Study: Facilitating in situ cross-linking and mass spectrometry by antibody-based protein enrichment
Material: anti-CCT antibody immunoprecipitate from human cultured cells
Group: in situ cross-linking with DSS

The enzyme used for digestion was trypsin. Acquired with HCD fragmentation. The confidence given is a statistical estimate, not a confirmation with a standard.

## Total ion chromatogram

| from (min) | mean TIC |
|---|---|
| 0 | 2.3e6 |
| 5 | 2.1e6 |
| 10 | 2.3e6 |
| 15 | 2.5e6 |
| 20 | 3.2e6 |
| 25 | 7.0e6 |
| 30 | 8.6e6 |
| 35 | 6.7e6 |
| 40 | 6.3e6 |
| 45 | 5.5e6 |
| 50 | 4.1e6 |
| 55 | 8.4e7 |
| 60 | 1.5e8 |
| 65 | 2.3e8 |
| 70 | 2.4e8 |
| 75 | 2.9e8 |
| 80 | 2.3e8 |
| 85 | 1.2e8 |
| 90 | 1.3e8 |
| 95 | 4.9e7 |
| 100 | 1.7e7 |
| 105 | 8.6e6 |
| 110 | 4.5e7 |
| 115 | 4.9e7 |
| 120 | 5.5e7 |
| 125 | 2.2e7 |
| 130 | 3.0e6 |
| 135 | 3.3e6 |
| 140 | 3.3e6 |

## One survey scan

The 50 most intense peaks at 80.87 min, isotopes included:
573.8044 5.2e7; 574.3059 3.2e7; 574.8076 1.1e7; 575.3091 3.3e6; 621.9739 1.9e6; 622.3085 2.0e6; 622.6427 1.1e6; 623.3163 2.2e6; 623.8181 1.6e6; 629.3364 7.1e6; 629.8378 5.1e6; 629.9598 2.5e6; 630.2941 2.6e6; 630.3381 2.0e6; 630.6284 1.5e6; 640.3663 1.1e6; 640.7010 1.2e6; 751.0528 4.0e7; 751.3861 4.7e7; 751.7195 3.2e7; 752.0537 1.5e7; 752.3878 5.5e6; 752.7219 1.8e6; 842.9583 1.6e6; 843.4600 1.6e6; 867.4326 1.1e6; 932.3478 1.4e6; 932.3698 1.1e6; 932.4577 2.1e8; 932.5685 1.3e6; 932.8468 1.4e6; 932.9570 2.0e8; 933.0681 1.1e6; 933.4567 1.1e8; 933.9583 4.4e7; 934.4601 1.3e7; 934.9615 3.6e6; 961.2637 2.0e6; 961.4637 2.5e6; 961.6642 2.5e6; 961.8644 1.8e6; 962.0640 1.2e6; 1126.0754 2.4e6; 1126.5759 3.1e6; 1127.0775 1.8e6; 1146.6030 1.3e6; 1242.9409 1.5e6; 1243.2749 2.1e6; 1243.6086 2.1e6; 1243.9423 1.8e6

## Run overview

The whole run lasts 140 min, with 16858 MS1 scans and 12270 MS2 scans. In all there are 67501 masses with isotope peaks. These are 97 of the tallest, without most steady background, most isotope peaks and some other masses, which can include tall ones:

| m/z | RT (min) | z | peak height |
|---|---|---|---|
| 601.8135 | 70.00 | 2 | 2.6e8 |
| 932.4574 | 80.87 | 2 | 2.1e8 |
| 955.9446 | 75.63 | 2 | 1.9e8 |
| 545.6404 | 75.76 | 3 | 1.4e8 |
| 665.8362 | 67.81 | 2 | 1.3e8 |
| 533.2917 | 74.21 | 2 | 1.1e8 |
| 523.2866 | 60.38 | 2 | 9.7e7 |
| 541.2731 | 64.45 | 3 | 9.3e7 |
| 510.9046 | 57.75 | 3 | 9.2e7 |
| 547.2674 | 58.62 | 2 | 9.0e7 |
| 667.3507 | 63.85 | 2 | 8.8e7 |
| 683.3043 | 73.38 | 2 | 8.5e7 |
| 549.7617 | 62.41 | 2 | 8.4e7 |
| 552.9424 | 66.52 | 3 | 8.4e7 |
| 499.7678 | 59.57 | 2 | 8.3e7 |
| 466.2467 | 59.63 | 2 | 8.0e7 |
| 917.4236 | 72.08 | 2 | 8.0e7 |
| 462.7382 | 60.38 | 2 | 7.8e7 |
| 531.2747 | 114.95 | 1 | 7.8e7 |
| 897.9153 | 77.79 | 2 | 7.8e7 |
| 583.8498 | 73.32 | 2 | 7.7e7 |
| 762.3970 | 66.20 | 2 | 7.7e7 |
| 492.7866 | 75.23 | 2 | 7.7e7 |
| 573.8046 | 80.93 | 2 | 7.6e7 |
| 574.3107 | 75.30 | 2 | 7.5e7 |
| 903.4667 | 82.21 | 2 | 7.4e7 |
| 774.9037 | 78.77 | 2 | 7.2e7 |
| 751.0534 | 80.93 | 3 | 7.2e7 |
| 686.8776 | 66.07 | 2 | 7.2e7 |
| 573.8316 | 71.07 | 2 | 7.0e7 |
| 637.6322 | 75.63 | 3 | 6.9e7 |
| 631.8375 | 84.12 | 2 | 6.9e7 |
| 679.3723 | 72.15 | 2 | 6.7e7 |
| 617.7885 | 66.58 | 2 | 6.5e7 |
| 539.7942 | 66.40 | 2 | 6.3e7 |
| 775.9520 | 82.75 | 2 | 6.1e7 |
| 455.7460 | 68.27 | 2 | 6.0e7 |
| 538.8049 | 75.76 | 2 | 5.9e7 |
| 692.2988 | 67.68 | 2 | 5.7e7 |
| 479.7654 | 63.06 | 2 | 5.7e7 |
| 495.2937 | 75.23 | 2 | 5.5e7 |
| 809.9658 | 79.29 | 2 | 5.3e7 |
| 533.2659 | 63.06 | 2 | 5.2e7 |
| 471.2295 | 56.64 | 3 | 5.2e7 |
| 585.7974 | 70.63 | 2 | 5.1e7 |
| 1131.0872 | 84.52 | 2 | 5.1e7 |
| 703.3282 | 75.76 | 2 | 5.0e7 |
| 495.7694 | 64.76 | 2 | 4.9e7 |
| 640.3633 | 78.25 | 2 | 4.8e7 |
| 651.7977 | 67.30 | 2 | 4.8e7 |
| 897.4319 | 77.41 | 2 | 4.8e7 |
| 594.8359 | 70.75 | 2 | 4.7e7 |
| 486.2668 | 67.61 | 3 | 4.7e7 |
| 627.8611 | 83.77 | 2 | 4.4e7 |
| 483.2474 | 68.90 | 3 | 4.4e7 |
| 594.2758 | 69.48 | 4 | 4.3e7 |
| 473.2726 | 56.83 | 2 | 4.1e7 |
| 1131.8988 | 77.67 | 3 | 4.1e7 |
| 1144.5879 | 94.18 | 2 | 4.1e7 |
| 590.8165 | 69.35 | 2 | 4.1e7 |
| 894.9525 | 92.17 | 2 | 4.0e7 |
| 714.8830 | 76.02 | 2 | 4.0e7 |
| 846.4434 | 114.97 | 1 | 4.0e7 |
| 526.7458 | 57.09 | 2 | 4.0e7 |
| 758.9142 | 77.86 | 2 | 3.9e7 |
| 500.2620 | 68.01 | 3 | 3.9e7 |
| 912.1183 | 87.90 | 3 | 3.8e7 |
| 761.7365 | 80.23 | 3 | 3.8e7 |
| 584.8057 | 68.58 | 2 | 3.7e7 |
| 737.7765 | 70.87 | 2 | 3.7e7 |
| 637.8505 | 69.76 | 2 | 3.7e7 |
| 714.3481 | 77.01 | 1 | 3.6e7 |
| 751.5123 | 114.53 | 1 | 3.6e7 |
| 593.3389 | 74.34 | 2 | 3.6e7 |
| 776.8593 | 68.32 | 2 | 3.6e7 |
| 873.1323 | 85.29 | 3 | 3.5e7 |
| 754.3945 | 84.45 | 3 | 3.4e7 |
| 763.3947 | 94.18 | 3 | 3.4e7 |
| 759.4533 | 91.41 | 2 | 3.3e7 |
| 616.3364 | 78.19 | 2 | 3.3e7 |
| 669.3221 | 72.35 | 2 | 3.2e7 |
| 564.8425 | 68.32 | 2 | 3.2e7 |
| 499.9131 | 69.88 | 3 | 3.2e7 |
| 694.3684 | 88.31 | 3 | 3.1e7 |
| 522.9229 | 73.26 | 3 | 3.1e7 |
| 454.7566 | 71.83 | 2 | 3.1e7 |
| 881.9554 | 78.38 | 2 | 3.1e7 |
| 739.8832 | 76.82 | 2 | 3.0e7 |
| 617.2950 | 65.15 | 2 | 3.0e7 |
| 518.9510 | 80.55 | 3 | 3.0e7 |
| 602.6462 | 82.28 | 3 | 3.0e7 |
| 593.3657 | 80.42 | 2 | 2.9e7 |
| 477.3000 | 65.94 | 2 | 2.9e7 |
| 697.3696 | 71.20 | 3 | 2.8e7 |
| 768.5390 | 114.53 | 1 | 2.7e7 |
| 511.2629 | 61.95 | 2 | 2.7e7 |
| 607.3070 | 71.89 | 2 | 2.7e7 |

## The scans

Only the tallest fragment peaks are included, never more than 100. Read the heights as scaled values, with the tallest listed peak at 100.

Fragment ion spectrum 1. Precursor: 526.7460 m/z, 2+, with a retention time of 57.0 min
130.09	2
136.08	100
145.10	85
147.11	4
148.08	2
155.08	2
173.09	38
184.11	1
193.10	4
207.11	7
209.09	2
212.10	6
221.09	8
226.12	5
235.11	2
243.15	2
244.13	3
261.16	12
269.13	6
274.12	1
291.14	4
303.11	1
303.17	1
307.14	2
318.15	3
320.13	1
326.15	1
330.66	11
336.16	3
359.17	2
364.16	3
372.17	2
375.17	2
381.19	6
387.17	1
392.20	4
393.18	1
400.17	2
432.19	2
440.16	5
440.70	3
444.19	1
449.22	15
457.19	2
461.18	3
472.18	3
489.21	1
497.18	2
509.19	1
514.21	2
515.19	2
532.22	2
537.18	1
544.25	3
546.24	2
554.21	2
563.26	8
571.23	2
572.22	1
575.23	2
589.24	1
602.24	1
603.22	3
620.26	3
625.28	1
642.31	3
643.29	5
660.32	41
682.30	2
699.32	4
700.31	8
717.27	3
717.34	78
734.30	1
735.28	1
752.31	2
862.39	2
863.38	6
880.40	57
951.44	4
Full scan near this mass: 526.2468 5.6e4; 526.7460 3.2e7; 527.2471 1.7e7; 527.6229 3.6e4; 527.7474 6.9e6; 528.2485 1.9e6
Ion assignments:
- y1+, 147.11
- y2+, 261.16
- y3+, 392.20
- y4+, 449.22
- y5+, 563.26
- y6+, 660.32
- y6++, 330.66
- y7+, 717.34
- y7++, 359.17
- y8+, 880.40
- y8++, 440.70
- y9+, 951.44
- b2+, 173.09
- b3+, 336.16
- b4+, 393.18
- y1-NH3+, 130.09
- y2-H2O+, 243.15
- y2-NH3+, 244.13
- y4-NH3+, 432.19
- y5-NH3+, 546.24
- y7-NH3+, 700.31
- y8-NH3+, 863.38
- b2-H2O+, 155.08
- b3-H2O+, 318.15
- b4-H2O+, 375.17
- b7-H2O+, 643.29
- a2+, 145.10
- internal PN-CO, 184.11
- internal YG-CO, 193.10
- internal AY-CO, 207.11
- internal PN, 212.10
- internal YG, 221.09
- internal AY, 235.11
- internal GPN, 269.13
- internal NGM, 303.11
- internal GPNG, 326.15
- internal PNGM, 400.17
- internal PNGMN, 514.21
- imm Y, 136.08
Leading candidate: TAYGPNGMNK, 0.99
Protein: T-complex protein 1 subunit theta (CCT8, P50990)

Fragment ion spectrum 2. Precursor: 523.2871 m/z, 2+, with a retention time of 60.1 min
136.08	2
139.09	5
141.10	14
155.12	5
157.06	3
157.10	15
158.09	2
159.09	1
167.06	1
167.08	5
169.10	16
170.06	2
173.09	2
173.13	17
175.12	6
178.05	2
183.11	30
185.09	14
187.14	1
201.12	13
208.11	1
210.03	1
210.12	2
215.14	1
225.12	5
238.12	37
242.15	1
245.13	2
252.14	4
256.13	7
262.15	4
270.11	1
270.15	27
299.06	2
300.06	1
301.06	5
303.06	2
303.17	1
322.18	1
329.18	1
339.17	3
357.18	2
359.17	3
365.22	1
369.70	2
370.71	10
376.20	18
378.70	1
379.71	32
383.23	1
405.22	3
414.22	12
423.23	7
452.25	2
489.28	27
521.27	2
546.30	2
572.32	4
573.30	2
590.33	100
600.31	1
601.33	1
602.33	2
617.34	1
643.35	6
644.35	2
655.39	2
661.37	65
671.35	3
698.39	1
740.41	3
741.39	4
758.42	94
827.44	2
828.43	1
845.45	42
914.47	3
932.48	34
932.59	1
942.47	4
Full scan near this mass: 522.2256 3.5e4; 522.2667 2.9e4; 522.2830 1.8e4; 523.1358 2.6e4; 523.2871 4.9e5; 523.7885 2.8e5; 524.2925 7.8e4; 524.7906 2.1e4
Ion assignments:
- y1+, 175.12
- y2+, 262.15
- y3+, 376.20
- y4+, 489.28
- y5+, 590.33
- y6+, 661.37
- y7+, 758.42
- y7++, 379.71
- y8+, 845.45
- y8++, 423.23
- y9+, 932.48
- b2+, 201.12
- y1-NH3+, 158.09
- y2-NH3+, 245.13
- y3-NH3+, 359.17
- y5-H2O+, 572.32
- y5-NH3+, 573.30
- y6-H2O+, 643.35
- y6-H2O++, 322.18
- y7-H2O+, 740.41
- y7-NH3+, 741.39
- y7-H2O++, 370.71
- y8-H2O+, 827.44
- y8-H2O++, 414.22
- y9-H2O+, 914.47
- b2-H2O+, 183.11
- b3-H2O+, 270.15
- a2+, 173.13
- internal PA-CO, 141.10
- internal SP-CO, 157.10
- internal SP-H2O, 167.08
- internal PA, 169.10
- internal AT, 173.09
- internal SP, 185.09
- internal TL-CO, 187.14
- internal TL, 215.14
- internal SPA-H2O, 238.12
- internal SPA, 256.13
- internal TLN, 329.18
- internal SPAT, 357.18
- internal PATL, 383.23
Leading candidate: LSSPATLNSR, 0.99
Protein: Trypsin (P00761, Sus scrofa), a common contaminant

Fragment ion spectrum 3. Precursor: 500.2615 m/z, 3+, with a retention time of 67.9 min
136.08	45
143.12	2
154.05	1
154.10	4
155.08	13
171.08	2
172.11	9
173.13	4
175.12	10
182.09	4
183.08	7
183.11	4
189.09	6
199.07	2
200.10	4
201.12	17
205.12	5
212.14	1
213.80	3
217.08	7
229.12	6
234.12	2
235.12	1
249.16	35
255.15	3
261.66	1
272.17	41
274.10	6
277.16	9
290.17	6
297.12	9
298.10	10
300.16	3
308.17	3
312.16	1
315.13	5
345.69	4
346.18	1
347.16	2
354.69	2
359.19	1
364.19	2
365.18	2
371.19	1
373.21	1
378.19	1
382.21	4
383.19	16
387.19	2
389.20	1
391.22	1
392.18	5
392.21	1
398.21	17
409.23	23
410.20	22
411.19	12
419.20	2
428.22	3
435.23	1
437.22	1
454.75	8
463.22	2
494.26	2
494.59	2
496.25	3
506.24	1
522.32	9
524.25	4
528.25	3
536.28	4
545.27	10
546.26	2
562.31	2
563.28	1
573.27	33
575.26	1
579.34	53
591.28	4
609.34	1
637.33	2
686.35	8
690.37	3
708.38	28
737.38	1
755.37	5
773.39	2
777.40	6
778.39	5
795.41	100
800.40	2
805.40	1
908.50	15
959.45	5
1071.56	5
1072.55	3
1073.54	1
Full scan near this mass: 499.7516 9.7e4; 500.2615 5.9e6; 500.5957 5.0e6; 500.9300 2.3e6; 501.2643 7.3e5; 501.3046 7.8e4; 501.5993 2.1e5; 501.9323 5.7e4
Ion assignments:
- y1+, 175.12
- y2+, 272.17
- y3+, 409.23
- y3++, 205.12
- y4+, 522.32
- y4++, 261.66
- y5+, 579.34
- y5++, 290.17
- y6+, 708.38
- y6++, 354.69
- y7+, 795.41
- y7++, 398.21
- y8+, 908.50
- y8++, 454.75
- y9+, 1071.56
- y9++, 536.28
- b2+, 200.10
- b3+, 315.13
- b4+, 428.22
- b5+, 591.28
- y2-NH3+, 255.15
- y3-NH3+, 392.21
- y5-NH3+, 562.31
- y6-H2O+, 690.37
- y6-H2O++, 345.69
- y7-H2O+, 777.40
- y7-NH3+, 778.39
- y7-H2O++, 389.20
- b2-H2O+, 182.09
- b2-NH3+, 183.08
- b3-H2O+, 297.12
- b3-NH3+, 298.10
- b4-H2O+, 410.20
- b4-NH3+, 411.19
- b5-H2O+, 573.27
- b6-H2O+, 686.35
- b7-H2O+, 773.39
- b9-H2O+, 959.45
- a2+, 172.11
- a5+, 563.28
- p-H2O+++, 494.26
- internal IS-CO, 173.13
- internal IS-H2O, 183.11
- internal SE-CO, 189.09
- internal SE-H2O, 199.07
- internal IS, 201.12
- internal SE, 217.08
- internal DL, 229.12
- internal HP, 235.12
- internal LY-CO, 249.16
- internal SEG, 274.10
- internal LY, 277.16
- internal ADL, 300.16
- internal GLH, 308.17
- internal YIS-H2O, 346.18
- internal YIS, 364.19
- internal ISEG, 387.19
- internal DLY, 392.18
- internal EGLH, 437.22
- internal ADLY, 463.22
- imm Y, 136.08
- p-H2O+++ iso1, 494.59
Leading candidate: QADLYISEGLHPR, 0.99
Protein: T-complex protein 1 subunit zeta (CCT6A, P40227) (or a close relative)

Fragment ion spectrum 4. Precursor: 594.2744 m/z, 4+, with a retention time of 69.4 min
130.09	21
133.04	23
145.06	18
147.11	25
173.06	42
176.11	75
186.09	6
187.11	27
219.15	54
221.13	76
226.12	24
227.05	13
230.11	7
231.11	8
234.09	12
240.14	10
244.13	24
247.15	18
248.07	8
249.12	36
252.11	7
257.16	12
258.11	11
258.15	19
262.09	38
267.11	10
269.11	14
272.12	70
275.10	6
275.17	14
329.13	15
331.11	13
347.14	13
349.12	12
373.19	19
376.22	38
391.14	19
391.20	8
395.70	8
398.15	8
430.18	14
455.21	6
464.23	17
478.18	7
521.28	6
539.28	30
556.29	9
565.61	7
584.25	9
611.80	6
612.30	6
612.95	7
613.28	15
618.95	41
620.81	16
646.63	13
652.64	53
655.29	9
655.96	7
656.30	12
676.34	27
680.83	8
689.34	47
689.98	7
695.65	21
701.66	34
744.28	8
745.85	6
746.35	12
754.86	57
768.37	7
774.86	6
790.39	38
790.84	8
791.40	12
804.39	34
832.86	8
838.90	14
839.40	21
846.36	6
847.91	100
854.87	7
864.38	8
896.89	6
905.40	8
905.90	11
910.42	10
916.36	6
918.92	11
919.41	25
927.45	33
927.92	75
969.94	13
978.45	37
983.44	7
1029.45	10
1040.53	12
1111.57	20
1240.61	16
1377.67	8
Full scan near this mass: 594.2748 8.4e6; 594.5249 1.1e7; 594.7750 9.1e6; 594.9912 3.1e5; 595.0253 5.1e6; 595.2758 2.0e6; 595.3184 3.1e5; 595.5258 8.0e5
Ion assignments:
- y1+, 147.11
- y2+, 275.17
- y3+, 376.22
- y4+, 539.28
- y5+, 676.34
- y5+++, 226.12
- y6+, 790.39
- y6++, 395.70
- y7+, 927.45
- y7++, 464.23
- y8+, 1040.53
- y9+, 1111.57
- y9++, 556.29
- y10+, 1240.61
- y10++, 620.81
- y11+, 1377.67
- y11++, 689.34
- y12++, 754.86
- y13++, 804.39
- y14++, 847.91
- y14+++, 565.61
- y15++, 927.92
- y15+++, 618.95
- y16++, 978.45
- y16+++, 652.64
- y17+++, 701.66
- b2+, 173.06
- b3+, 272.12
- y1-NH3+, 130.09
- y2-H2O+, 257.16
- y2-NH3+, 258.15
- y4-H2O+, 521.28
- y7-NH3+, 910.42
- y10-H2O++, 611.80
- y11-NH3++, 680.83
- y12-H2O++, 745.85
- y12-NH3++, 746.35
- y14-H2O++, 838.90
- y14-NH3++, 839.40
- y15-H2O++, 918.92
- y15-NH3++, 919.41
- y16-NH3++, 969.94
- a2+, 145.06
- a3+, 244.13
- internal SV, 187.11
- internal VF-CO, 219.15
- internal FT-CO, 221.13
- internal TQ, 230.11
- internal FT-H2O, 231.11
- internal TC(+57.02)-CO, 234.09
- internal VF, 247.15
- internal C(+57.02)S, 248.07
- internal FT, 249.12
- internal HN, 252.11
- internal TC(+57.02), 262.09
- internal HE, 267.11
- internal MH, 269.11
- internal C(+57.02)SV-H2O, 329.13
- internal TC(+57.02)S-H2O, 331.11
- internal C(+57.02)SV, 347.14
- internal TC(+57.02)S, 349.12
- internal MHE, 398.15
- internal SVMH, 455.21
- internal C(+57.02)SVM, 478.18
- imm C(cam), 133.04
- y10-H2O++ iso1, 612.30
Leading candidate: GDVFTC(+57.02)SVMHEALHNHYTQK, 0.99

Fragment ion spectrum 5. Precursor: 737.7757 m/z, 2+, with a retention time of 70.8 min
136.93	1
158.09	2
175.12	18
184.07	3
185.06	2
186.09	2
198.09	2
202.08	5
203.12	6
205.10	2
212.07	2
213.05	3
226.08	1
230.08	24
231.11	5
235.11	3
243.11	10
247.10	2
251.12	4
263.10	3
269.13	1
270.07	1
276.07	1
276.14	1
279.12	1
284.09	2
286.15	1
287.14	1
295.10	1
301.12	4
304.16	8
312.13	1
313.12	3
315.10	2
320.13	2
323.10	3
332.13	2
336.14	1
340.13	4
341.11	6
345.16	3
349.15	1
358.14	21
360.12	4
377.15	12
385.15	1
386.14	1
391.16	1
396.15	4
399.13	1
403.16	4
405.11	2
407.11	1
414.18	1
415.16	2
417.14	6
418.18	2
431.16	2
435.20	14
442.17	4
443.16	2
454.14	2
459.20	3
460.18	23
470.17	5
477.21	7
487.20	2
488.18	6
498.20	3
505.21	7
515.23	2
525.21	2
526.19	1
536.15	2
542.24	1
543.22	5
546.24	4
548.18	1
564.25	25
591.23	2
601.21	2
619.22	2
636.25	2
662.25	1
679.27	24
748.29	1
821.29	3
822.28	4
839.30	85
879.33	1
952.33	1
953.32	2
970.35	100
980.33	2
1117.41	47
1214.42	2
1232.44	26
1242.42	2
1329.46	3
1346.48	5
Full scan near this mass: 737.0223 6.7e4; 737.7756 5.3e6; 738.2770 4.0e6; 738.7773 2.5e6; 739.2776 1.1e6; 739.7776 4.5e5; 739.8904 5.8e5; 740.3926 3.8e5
Ion assignments:
- y1+, 175.12
- y2+, 304.16
- y3+, 435.20
- y4+, 564.25
- y5+, 679.27
- y6+, 839.30
- y7+, 970.35
- y8+, 1117.41
- y9+, 1232.44
- y10+, 1346.48
- b3+, 243.11
- b4+, 358.14
- b5+, 505.21
- b6+, 636.25
- y1-NH3+, 158.09
- y2-H2O+, 286.15
- y2-NH3+, 287.14
- y3-NH3+, 418.18
- y4-H2O+, 546.24
- y5-NH3+, 662.25
- y6-H2O+, 821.29
- y6-NH3+, 822.28
- y7-H2O+, 952.33
- y7-NH3+, 953.32
- y9-H2O+, 1214.42
- y10-NH3+, 1329.46
- b3-NH3+, 226.08
- b4-H2O+, 340.13
- b4-NH3+, 341.11
- b5-H2O+, 487.20
- b5-NH3+, 488.18
- b6-NH3+, 619.22
- a5+, 477.21
- internal AN, 186.09
- internal ND-CO, 202.08
- internal ND, 230.08
- internal DF-CO, 235.11
- internal FM-CO, 251.12
- internal DF, 263.10
- internal C(+57.02)D, 276.07
- internal FM, 279.12
- internal AND, 301.12
- internal NDF, 377.15
- internal C(+57.02)DE, 405.11
- internal MC(+57.02)D, 407.11
- internal MC(+57.02)DE, 536.15
Leading candidate: GANDFMC(+57.02)DEMER, 0.99
Protein: T-complex protein 1 subunit alpha (TCP1, P17987)

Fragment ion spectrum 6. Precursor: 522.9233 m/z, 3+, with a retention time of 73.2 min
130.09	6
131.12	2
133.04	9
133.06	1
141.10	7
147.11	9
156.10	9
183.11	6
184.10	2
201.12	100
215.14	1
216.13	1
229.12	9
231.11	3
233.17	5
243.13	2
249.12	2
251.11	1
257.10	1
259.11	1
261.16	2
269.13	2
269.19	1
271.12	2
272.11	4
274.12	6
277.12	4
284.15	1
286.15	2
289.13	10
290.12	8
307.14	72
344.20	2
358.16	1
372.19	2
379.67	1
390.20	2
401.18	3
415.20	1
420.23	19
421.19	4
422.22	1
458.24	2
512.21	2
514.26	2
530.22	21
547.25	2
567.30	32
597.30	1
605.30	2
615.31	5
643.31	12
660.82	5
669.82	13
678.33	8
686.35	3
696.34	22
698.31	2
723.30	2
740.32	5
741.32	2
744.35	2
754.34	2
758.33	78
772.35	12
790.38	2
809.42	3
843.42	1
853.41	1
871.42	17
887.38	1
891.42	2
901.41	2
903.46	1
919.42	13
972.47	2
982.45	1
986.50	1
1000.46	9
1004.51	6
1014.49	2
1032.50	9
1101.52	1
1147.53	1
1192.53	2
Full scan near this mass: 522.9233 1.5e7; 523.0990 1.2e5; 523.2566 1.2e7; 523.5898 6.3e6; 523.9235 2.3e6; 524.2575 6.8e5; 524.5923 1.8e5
Ion assignments:
- y1+, 147.11
- y2+, 307.14
- y3+, 420.23
- y4+, 567.30
- y4++, 284.15
- y5+, 696.34
- y6+, 809.42
- y9++, 605.30
- y10++, 669.82
- b2+, 229.12
- b3+, 358.16
- b4+, 514.26
- b5+, 643.31
- b6+, 758.33
- b6++, 379.67
- b7+, 871.42
- b8+, 1000.46
- b9+, 1147.53
- y1-NH3+, 130.09
- y2-H2O+, 289.13
- y2-NH3+, 290.12
- y5-H2O+, 678.33
- y10-H2O++, 660.82
- b4-NH3++, 249.12
- b6-H2O+, 740.32
- b7-H2O+, 853.41
- b8-H2O+, 982.45
- a2+, 201.12
- a5+, 615.31
- a7+, 843.42
- a8+, 972.47
- internal IE-CO, 215.14
- internal FI-CO, 233.17
- internal IE, 243.13
- internal EF-H2O, 259.11
- internal FI, 261.16
- internal IC(+57.02), 274.12
- internal EF, 277.12
- internal ER, 286.15
- internal IEF-H2O, 372.19
- internal IEF, 390.20
- internal RED, 401.18
- internal ERE, 415.20
- internal FIC(+57.02), 421.19
- internal ERED, 530.22
- imm C(cam), 133.04
Leading candidate: DIEREDIEFIC(+57.02)K, 0.99
Protein: T-complex protein 1 subunit delta (CCT4, P50991)

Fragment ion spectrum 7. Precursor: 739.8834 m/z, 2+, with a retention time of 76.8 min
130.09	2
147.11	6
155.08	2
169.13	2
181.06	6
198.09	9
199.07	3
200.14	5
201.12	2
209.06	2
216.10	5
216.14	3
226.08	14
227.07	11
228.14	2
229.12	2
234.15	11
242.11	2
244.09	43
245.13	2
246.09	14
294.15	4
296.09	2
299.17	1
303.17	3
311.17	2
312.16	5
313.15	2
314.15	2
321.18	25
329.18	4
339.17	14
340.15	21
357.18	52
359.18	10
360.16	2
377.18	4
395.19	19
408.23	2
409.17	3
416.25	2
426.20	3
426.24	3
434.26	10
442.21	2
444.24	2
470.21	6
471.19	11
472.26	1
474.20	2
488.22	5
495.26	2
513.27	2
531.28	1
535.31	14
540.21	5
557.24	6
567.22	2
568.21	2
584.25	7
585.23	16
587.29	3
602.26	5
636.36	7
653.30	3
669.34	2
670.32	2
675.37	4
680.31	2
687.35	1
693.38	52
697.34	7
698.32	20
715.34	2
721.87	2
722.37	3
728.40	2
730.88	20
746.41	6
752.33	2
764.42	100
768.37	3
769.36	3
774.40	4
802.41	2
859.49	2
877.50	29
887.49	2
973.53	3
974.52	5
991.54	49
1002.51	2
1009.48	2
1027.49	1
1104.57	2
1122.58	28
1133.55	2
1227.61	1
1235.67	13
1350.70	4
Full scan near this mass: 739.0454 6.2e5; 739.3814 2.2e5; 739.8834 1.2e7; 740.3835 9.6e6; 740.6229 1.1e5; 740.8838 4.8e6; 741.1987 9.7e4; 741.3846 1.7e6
Ion assignments:
- y1+, 147.11
- y2+, 234.15
- y3+, 321.18
- y4+, 434.26
- y5+, 535.31
- y6+, 636.36
- y7+, 693.38
- y8+, 764.42
- y9+, 877.50
- y10+, 991.54
- y11+, 1122.58
- y12+, 1235.67
- y13+, 1350.70
- b2+, 244.09
- b3+, 357.18
- b4+, 488.22
- b5+, 602.26
- b6+, 715.34
- y1-NH3+, 130.09
- y2-H2O+, 216.14
- y3-H2O+, 303.17
- y4-H2O+, 416.25
- y7-H2O+, 675.37
- y8-H2O+, 746.41
- y9-H2O+, 859.49
- y10-H2O+, 973.53
- y10-NH3+, 974.52
- y11-H2O+, 1104.57
- b2-H2O+, 226.08
- b2-NH3+, 227.07
- b3-H2O+, 339.17
- b3-NH3+, 340.15
- b4-H2O+, 470.21
- b4-NH3+, 471.19
- b5-H2O+, 584.25
- b5-NH3+, 585.23
- b6-H2O+, 697.34
- b6-NH3+, 698.32
- b7-H2O+, 768.37
- b7-NH3+, 769.36
- b10-H2O+, 1027.49
- b12-H2O+, 1227.61
- a2+, 216.10
- a3+, 329.18
- a6+, 687.35
- p-H2O++, 730.88
- internal NI-CO, 200.14
- internal LS, 201.12
- internal NI, 228.14
- internal DL, 229.12
- internal LM, 245.13
- internal MN, 246.09
- internal NIA, 299.17
- internal LMN, 359.18
- internal DLM, 360.16
- internal LMNI, 472.26
- internal DLMN, 474.20
Leading candidate: QDLMNIAGTTLSSK, 0.99
Protein: T-complex protein 1 subunit beta (CCT2, P78371)

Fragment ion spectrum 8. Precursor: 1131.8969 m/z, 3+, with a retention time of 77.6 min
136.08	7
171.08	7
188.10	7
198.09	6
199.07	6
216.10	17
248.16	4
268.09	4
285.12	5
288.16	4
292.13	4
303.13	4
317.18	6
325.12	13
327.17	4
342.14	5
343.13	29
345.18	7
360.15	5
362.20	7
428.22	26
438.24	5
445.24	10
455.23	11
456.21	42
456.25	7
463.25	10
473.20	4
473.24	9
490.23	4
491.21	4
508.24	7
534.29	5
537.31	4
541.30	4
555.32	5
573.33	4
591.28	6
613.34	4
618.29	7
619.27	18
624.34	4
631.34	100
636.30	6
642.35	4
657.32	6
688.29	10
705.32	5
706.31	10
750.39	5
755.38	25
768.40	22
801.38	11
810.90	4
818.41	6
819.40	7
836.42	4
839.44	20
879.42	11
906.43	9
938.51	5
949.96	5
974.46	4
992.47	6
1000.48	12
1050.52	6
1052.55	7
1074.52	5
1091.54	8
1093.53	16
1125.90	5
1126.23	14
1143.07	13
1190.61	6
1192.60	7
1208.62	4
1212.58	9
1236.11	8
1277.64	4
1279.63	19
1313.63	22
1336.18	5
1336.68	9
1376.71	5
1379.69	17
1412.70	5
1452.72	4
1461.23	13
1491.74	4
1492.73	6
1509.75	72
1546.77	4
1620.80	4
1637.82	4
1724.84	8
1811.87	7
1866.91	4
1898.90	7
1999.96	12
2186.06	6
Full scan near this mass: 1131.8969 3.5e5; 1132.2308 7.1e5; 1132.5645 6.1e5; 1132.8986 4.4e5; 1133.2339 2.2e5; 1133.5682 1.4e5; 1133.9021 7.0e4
Ion assignments:
- y2+, 248.16
- y3+, 362.20
- y4+, 463.25
- y5+, 534.29
- y6+, 631.34
- y7+, 768.40
- y8+, 839.44
- y9+, 938.51
- y10+, 1052.55
- y11+, 1212.58
- y12+, 1313.63
- y12++, 657.32
- y13+, 1412.70
- y14+, 1509.75
- y14++, 755.38
- y15+, 1637.82
- y16+, 1724.84
- y17+, 1811.87
- y18+, 1898.90
- y18++, 949.96
- y19+, 1999.96
- y19++, 1000.48
- y21+, 2186.06
- y21++, 1093.53
- y22++, 1143.07
- y23++, 1192.60
- y24++, 1236.11
- y25++, 1279.63
- y26++, 1336.18
- y27++, 1379.69
- y28++, 1461.23
- b2+, 216.10
- b3+, 303.13
- b4+, 360.15
- b5+, 473.24
- b6+, 636.30
- b8+, 836.42
- b12+, 1208.62
- y3-NH3+, 345.18
- y4-H2O+, 445.24
- y6-H2O+, 613.34
- y7-H2O+, 750.39
- y14-H2O+, 1491.74
- y14-NH3+, 1492.73
- y15-NH3+, 1620.80
- y15-NH3++, 810.90
- y28-NH3++, 1452.72
- b2-H2O+, 198.09
- b2-NH3+, 199.07
- b3-H2O+, 285.12
- b4-H2O+, 342.14
- b4-NH3+, 343.13
- b5-H2O+, 455.23
- b5-NH3+, 456.21
- b6-H2O+, 618.29
- b6-NH3+, 619.27
- b7-H2O+, 705.32
- b7-NH3+, 706.31
- b8-H2O+, 818.41
- b10-H2O+, 992.47
- b11-H2O+, 1091.54
- b12-H2O+, 1190.61
- b13-H2O+, 1277.64
- b14-H2O+, 1376.71
- b19-H2O+, 1866.91
- a2+, 188.10
- p-H2O+++, 1125.90
- p-NH3+++, 1126.23
- internal SLS, 288.16
- imm Y, 136.08
- y26++ iso1, 1336.68
Leading candidate: QSSGLYSLSSVVSVTSSSQPVTC(+57.02)NVAHPATNTK, 0.99

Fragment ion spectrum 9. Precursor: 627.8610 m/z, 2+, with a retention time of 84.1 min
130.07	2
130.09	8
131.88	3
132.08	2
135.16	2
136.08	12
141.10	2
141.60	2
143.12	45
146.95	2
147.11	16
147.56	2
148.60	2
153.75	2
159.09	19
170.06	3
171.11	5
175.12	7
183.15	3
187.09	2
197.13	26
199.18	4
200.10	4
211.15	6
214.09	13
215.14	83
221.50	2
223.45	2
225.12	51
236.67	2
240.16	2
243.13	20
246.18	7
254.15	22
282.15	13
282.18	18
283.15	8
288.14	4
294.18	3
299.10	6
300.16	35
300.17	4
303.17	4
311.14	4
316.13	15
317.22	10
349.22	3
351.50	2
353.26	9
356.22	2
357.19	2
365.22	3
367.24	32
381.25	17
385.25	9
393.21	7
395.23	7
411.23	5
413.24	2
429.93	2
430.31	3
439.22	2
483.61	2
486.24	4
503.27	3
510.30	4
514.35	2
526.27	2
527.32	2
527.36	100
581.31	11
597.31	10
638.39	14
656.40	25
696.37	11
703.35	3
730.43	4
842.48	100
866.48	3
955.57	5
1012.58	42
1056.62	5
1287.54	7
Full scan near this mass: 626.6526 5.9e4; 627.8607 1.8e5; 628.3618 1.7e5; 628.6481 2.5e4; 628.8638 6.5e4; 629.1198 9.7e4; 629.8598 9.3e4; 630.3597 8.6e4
Ion assignments:
- y1+, 147.11
- y2+, 246.18
- y3+, 317.22
- y4+, 430.31
- y5+, 527.36
- y6+, 656.40
- y7+, 842.48
- y8+, 955.57
- y9+, 1012.58
- b2+, 243.13
- b3+, 300.16
- b4+, 413.24
- y1-NH3+, 130.09
- y6-H2O+, 638.39
- b2-H2O+, 225.12
- b3-H2O+, 282.15
- b4-H2O+, 395.23
- b5-H2O+, 581.31
- a2+, 215.14
- a4+, 385.25
- internal LG-CO, 143.12
- internal LG, 171.11
- internal PL-CO, 183.15
- internal PL, 211.15
- internal PLA, 282.18
- internal WE-CO, 288.14
- internal IW, 300.17
- internal WE, 316.13
- internal GIW, 357.19
- internal PLAV, 381.25
- internal EPLA, 411.23
- internal GIWE, 486.24
- internal IWEP, 526.27
- imm W, 159.09
Leading candidate: ELGIWEPLAVK, 0.99
Protein: T-complex protein 1 subunit gamma (CCT3, P49368)

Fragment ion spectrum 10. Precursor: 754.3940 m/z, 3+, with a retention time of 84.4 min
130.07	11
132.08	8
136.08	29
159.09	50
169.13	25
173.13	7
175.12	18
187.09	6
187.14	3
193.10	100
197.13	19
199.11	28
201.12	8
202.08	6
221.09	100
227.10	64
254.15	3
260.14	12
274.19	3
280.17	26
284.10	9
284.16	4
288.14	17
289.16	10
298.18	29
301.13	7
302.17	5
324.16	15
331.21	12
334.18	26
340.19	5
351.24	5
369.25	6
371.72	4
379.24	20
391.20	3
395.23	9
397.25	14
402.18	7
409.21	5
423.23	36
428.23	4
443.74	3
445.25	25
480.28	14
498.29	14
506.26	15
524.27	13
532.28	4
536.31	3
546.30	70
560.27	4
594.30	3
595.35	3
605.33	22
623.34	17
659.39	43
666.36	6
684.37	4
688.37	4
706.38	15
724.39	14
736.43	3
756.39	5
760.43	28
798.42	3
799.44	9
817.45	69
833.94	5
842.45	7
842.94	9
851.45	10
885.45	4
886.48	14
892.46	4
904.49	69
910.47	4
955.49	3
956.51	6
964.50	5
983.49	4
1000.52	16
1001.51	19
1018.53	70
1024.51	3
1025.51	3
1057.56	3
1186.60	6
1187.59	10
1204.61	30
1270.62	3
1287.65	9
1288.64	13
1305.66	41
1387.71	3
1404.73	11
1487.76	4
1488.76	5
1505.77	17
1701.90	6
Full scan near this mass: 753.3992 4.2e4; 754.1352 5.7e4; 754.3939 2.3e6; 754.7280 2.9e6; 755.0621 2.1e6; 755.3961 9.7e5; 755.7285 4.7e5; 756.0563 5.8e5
Ion assignments:
- y1+, 175.12
- y2+, 274.19
- y3+, 331.21
- y4+, 445.25
- y5+, 546.30
- y6+, 659.39
- y7+, 760.43
- y8+, 817.45
- y9+, 904.49
- y10+, 1018.53
- y11+, 1204.61
- y12+, 1305.66
- y13+, 1404.73
- y14+, 1505.77
- y16+, 1701.90
- y16++, 851.45
- y18++, 964.50
- b2+, 221.09
- b3+, 334.18
- b5+, 560.27
- b7+, 756.39
- b9+, 956.51
- b10+, 1057.56
- y4-NH3+, 428.23
- y7-H2O++, 371.72
- y8-H2O+, 799.44
- y9-H2O+, 886.48
- y9-H2O++, 443.74
- y10-H2O+, 1000.52
- y10-NH3+, 1001.51
- y11-H2O+, 1186.60
- y11-NH3+, 1187.59
- y11-NH3++, 594.30
- y12-H2O+, 1287.65
- y12-NH3+, 1288.64
- y13-NH3+, 1387.71
- y14-H2O+, 1487.76
- y14-NH3+, 1488.76
- y16-H2O++, 842.45
- y16-NH3++, 842.94
- y18-H2O++, 955.49
- a2+, 193.10
- a5+, 532.28
- internal PV-CO, 169.13
- internal VT-CO, 173.13
- internal PV, 197.13
- internal PE-CO, 199.11
- internal VT, 201.12
- internal NS, 202.08
- internal PE, 227.10
- internal TW-CO, 260.14
- internal PVT-H2O, 280.17
- internal TVT-H2O, 284.16
- internal TW, 288.14
- internal PVT, 298.18
- internal WN, 301.13
- internal TVT, 302.17
- internal PEP, 324.16
- internal LPE, 340.19
- internal PVTV, 397.25
- internal TWN, 402.18
- internal PEPV, 423.23
- internal PVTVT, 498.29
- internal PEPVT, 524.27
- internal PEPVTV, 623.34
- internal PVTVTW, 684.37
- imm Y, 136.08
- imm W, 159.09
Leading candidate: GYLPEPVTVTWNSGTLTNGVR, 0.99

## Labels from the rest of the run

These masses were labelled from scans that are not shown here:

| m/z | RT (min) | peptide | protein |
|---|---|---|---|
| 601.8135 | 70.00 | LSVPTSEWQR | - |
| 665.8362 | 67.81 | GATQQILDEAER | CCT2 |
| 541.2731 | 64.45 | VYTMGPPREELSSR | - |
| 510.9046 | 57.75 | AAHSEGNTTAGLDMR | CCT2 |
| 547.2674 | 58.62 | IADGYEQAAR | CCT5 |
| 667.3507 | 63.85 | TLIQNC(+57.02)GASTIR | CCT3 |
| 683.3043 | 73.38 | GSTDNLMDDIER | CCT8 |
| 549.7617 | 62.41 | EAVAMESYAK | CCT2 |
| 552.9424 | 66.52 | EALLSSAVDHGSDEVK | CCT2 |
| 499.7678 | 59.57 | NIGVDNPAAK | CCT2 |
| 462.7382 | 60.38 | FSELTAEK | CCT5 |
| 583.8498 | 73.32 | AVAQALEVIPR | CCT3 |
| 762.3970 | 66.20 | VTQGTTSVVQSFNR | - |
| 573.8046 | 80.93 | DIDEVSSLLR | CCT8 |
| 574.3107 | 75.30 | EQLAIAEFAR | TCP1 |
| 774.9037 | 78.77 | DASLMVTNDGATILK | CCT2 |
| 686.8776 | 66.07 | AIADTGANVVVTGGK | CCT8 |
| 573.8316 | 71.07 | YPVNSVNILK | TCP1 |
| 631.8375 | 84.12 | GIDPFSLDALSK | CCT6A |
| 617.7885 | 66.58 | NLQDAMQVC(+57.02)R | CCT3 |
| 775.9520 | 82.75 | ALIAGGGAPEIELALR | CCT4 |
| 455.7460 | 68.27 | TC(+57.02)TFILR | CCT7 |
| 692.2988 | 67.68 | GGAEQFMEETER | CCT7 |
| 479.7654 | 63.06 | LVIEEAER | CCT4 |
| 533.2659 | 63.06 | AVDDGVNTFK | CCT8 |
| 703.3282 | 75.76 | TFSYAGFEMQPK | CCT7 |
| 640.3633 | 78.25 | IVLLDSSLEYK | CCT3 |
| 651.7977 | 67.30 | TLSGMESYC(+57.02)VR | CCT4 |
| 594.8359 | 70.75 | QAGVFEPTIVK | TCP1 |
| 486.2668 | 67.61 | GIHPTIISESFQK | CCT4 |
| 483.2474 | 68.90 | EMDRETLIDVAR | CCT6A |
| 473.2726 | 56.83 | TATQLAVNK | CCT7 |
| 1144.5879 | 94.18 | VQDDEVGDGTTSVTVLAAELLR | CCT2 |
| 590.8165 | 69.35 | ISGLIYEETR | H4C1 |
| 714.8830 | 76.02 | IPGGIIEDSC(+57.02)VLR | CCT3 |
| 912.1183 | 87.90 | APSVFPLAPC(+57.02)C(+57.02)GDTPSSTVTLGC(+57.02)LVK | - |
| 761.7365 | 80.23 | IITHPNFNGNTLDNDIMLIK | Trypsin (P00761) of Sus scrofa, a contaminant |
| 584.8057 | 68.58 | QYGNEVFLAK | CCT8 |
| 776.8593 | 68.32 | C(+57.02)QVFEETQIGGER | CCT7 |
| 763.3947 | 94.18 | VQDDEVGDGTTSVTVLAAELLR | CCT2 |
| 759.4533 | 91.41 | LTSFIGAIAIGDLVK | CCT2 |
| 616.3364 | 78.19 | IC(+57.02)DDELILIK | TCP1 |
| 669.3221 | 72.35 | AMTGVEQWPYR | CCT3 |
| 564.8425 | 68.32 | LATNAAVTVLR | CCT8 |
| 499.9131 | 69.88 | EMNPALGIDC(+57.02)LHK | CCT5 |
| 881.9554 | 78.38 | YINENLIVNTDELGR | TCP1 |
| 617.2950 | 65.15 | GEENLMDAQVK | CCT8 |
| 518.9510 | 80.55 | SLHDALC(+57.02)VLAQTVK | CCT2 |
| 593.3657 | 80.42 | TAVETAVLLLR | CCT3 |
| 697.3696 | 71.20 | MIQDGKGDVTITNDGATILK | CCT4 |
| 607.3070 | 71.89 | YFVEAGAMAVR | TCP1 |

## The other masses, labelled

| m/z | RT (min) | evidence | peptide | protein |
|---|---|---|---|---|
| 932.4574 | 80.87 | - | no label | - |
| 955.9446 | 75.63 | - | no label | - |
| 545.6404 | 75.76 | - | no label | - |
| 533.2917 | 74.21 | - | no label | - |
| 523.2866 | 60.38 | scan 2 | LSSPATLNSR | Trypsin (P00761) of Sus scrofa, a contaminant |
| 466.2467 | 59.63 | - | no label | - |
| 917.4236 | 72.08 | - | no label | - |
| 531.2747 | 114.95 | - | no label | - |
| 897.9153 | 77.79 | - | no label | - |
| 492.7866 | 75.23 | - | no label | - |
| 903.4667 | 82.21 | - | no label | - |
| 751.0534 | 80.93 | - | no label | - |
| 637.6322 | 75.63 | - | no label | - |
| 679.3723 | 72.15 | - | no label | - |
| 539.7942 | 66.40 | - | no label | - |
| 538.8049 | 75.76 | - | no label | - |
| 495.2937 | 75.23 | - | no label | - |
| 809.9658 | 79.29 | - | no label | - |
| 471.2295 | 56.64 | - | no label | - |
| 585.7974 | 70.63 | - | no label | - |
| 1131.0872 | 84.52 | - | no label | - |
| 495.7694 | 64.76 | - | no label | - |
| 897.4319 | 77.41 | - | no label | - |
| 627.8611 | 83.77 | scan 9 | ELGIWEPLAVK | CCT3 |
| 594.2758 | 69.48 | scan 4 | GDVFTC(+57.02)SVMHEALHNHYTQK | - |
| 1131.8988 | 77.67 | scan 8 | QSSGLYSLSSVVSVTSSSQPVTC(+57.02)NVAHPATNTK | - |
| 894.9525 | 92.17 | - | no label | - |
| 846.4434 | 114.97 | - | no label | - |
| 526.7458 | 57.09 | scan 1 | TAYGPNGMNK | CCT8 |
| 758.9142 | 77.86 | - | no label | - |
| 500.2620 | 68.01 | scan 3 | QADLYISEGLHPR | CCT6A (or a close relative) |
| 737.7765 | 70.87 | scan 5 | GANDFMC(+57.02)DEMER | TCP1 |
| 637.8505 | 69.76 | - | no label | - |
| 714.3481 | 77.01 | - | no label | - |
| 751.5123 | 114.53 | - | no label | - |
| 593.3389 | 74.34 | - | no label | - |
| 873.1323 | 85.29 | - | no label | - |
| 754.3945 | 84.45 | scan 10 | GYLPEPVTVTWNSGTLTNGVR | - |
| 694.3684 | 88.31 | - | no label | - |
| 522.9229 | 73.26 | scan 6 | DIEREDIEFIC(+57.02)K | CCT4 |
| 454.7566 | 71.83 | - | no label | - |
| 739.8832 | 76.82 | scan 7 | QDLMNIAGTTLSSK | CCT2 |
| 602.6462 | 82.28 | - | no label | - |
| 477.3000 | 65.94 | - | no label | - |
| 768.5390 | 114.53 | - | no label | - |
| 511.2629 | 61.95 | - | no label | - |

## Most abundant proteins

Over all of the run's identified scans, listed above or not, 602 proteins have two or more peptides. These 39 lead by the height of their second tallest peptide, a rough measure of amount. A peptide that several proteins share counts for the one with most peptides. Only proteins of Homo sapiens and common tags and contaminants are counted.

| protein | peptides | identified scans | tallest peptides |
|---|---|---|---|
| T-complex protein 1 subunit beta (CCT2, P78371) | 46 | 182 | 1.3e8 9.2e7 8.4e7 |
| T-complex protein 1 subunit epsilon (CCT5, P48643) | 49 | 133 | 9.0e7 7.8e7 5.7e7 |
| T-complex protein 1 subunit gamma (CCT3, P49368) | 48 | 134 | 8.8e7 7.7e7 6.5e7 |
| T-complex protein 1 subunit theta (CCT8, P50990) | 46 | 105 | 8.5e7 7.6e7 7.2e7 |
| T-complex protein 1 subunit alpha (TCP1, P17987) | 40 | 107 | 7.5e7 7.3e7 7.0e7 |
| T-complex protein 1 subunit zeta (CCT6A, P40227) | 33 | 89 | 6.9e7 6.6e7 4.4e7 |
| T-complex protein 1 subunit eta (CCT7, Q99832) | 39 | 114 | 6.0e7 6.0e7 5.7e7 |
| T-complex protein 1 subunit delta (CCT4, P50991) | 37 | 96 | 6.1e7 5.7e7 4.8e7 |
| Trypsin (P00761, Sus scrofa), a common contaminant | 14 | 26 | 9.7e7 3.8e7 3.8e7 |
| Tubulin beta chain (TUBB, P07437) | 28 | 56 | 2.3e7 2.2e7 1.7e7 |
| Tubulin alpha-1A chain (TUBA1A, Q71U36) (or a close relative) | 23 | 38 | 2.6e7 1.8e7 1.8e7 |
| Programmed cell death protein 5 (PDCD5, O14737) | 7 | 12 | 2.8e7 1.6e7 1.2e7 |
| Keratin, type II cytoskeletal 1 (KRT1, P04264), a common contaminant | 35 | 46 | 2.4e7 1.5e7 1.3e7 |
| Histone H2A type 1-B/E (H2AC4, P04908) (or a close relative) | 5 | 9 | 2.2e7 1.5e7 5.2e6 |
| Keratin, type I cytoskeletal 10 (KRT10, P13645), a common contaminant | 30 | 47 | 1.9e7 1.4e7 1.1e7 |
| Heat shock cognate 71 kDa protein (HSPA8, P11142) | 30 | 37 | 1.5e7 1.3e7 5.3e6 |
| Actin, cytoplasmic 1 (ACTB, P60709) | 20 | 36 | 1.4e7 1.1e7 9.4e6 |
| Histone H4 (H4C1, P62805) | 7 | 15 | 4.1e7 8.7e6 8.4e6 |
| Histone H2B type 3-B (H2BC26, Q8N257) (or a close relative) | 5 | 9 | 4.5e7 7.8e6 2.5e6 |
| Heat shock protein HSP 90-alpha (HSP90AA1, P07900) | 25 | 29 | 1.2e7 7.6e6 7.6e6 |
| Histone H1.2 (H1-2, P16403) | 8 | 10 | 1.6e7 7.5e6 5.5e6 |
| Keratin, type I cytoskeletal 9 (KRT9, P35527), a common contaminant | 21 | 29 | 7.1e6 6.9e6 2.5e6 |
| Keratin, type II cytoskeletal 2 epidermal (KRT2, P35908), a common contaminant | 27 | 30 | 7.2e6 6.0e6 3.9e6 |
| Heterogeneous nuclear ribonucleoproteins A2/B1 (HNRNPA2B1, P22626) | 22 | 30 | 6.6e6 5.5e6 4.6e6 |
| Histone H2B type 1-D (H2BC5, P58876) (or a close relative) | 2 | 2 | 1.8e7 5.3e6 |
| Elongation factor 1-alpha 1 (EEF1A1, P68104) (or a close relative) | 10 | 12 | 5.0e6 5.0e6 4.8e6 |
| Heterogeneous nuclear ribonucleoproteins C1/C2 (HNRNPC, P07910) | 15 | 22 | 5.8e6 4.4e6 3.5e6 |
| Enhancer of rudimentary homolog (ERH, P84090) | 6 | 7 | 6.1e6 4.2e6 3.1e6 |
| 60 kDa heat shock protein, mitochondrial (HSPD1, P10809) | 25 | 34 | 3.8e6 3.2e6 3.0e6 |
| Heterogeneous nuclear ribonucleoprotein A1 (HNRNPA1, P09651) | 15 | 19 | 6.7e6 3.2e6 2.0e6 |
| Heat shock 70 kDa protein 1A (HSPA1A, P0DMV8) | 22 | 29 | 3.5e6 3.1e6 3.0e6 |
| Heterogeneous nuclear ribonucleoprotein U (HNRNPU, Q00839) | 24 | 27 | 5.1e6 3.1e6 2.6e6 |
| Heat shock protein HSP 90-beta (HSP90AB1, P08238) | 15 | 18 | 5.1e6 3.0e6 2.6e6 |
| Heterogeneous nuclear ribonucleoprotein H (HNRNPH1, P31943) | 11 | 13 | 3.4e6 3.0e6 2.8e6 |
| Ubiquitin-ribosomal protein eS31 fusion protein (RPS27A, P62979) | 4 | 9 | 2.1e7 2.6e6 1.0e6 |
| Peroxiredoxin-1 (PRDX1, Q06830) | 7 | 8 | 3.6e6 2.6e6 1.3e6 |
| ADP/ATP translocase 2 (SLC25A5, P05141) | 8 | 9 | 3.0e6 2.5e6 1.9e6 |
| Histone H2A type 1-D (H2AC7, P20671) (or a close relative) | 2 | 2 | 6.5e6 2.5e6 |
| Alpha-enolase (ENO1, P06733) | 19 | 22 | 2.8e6 2.4e6 2.4e6 |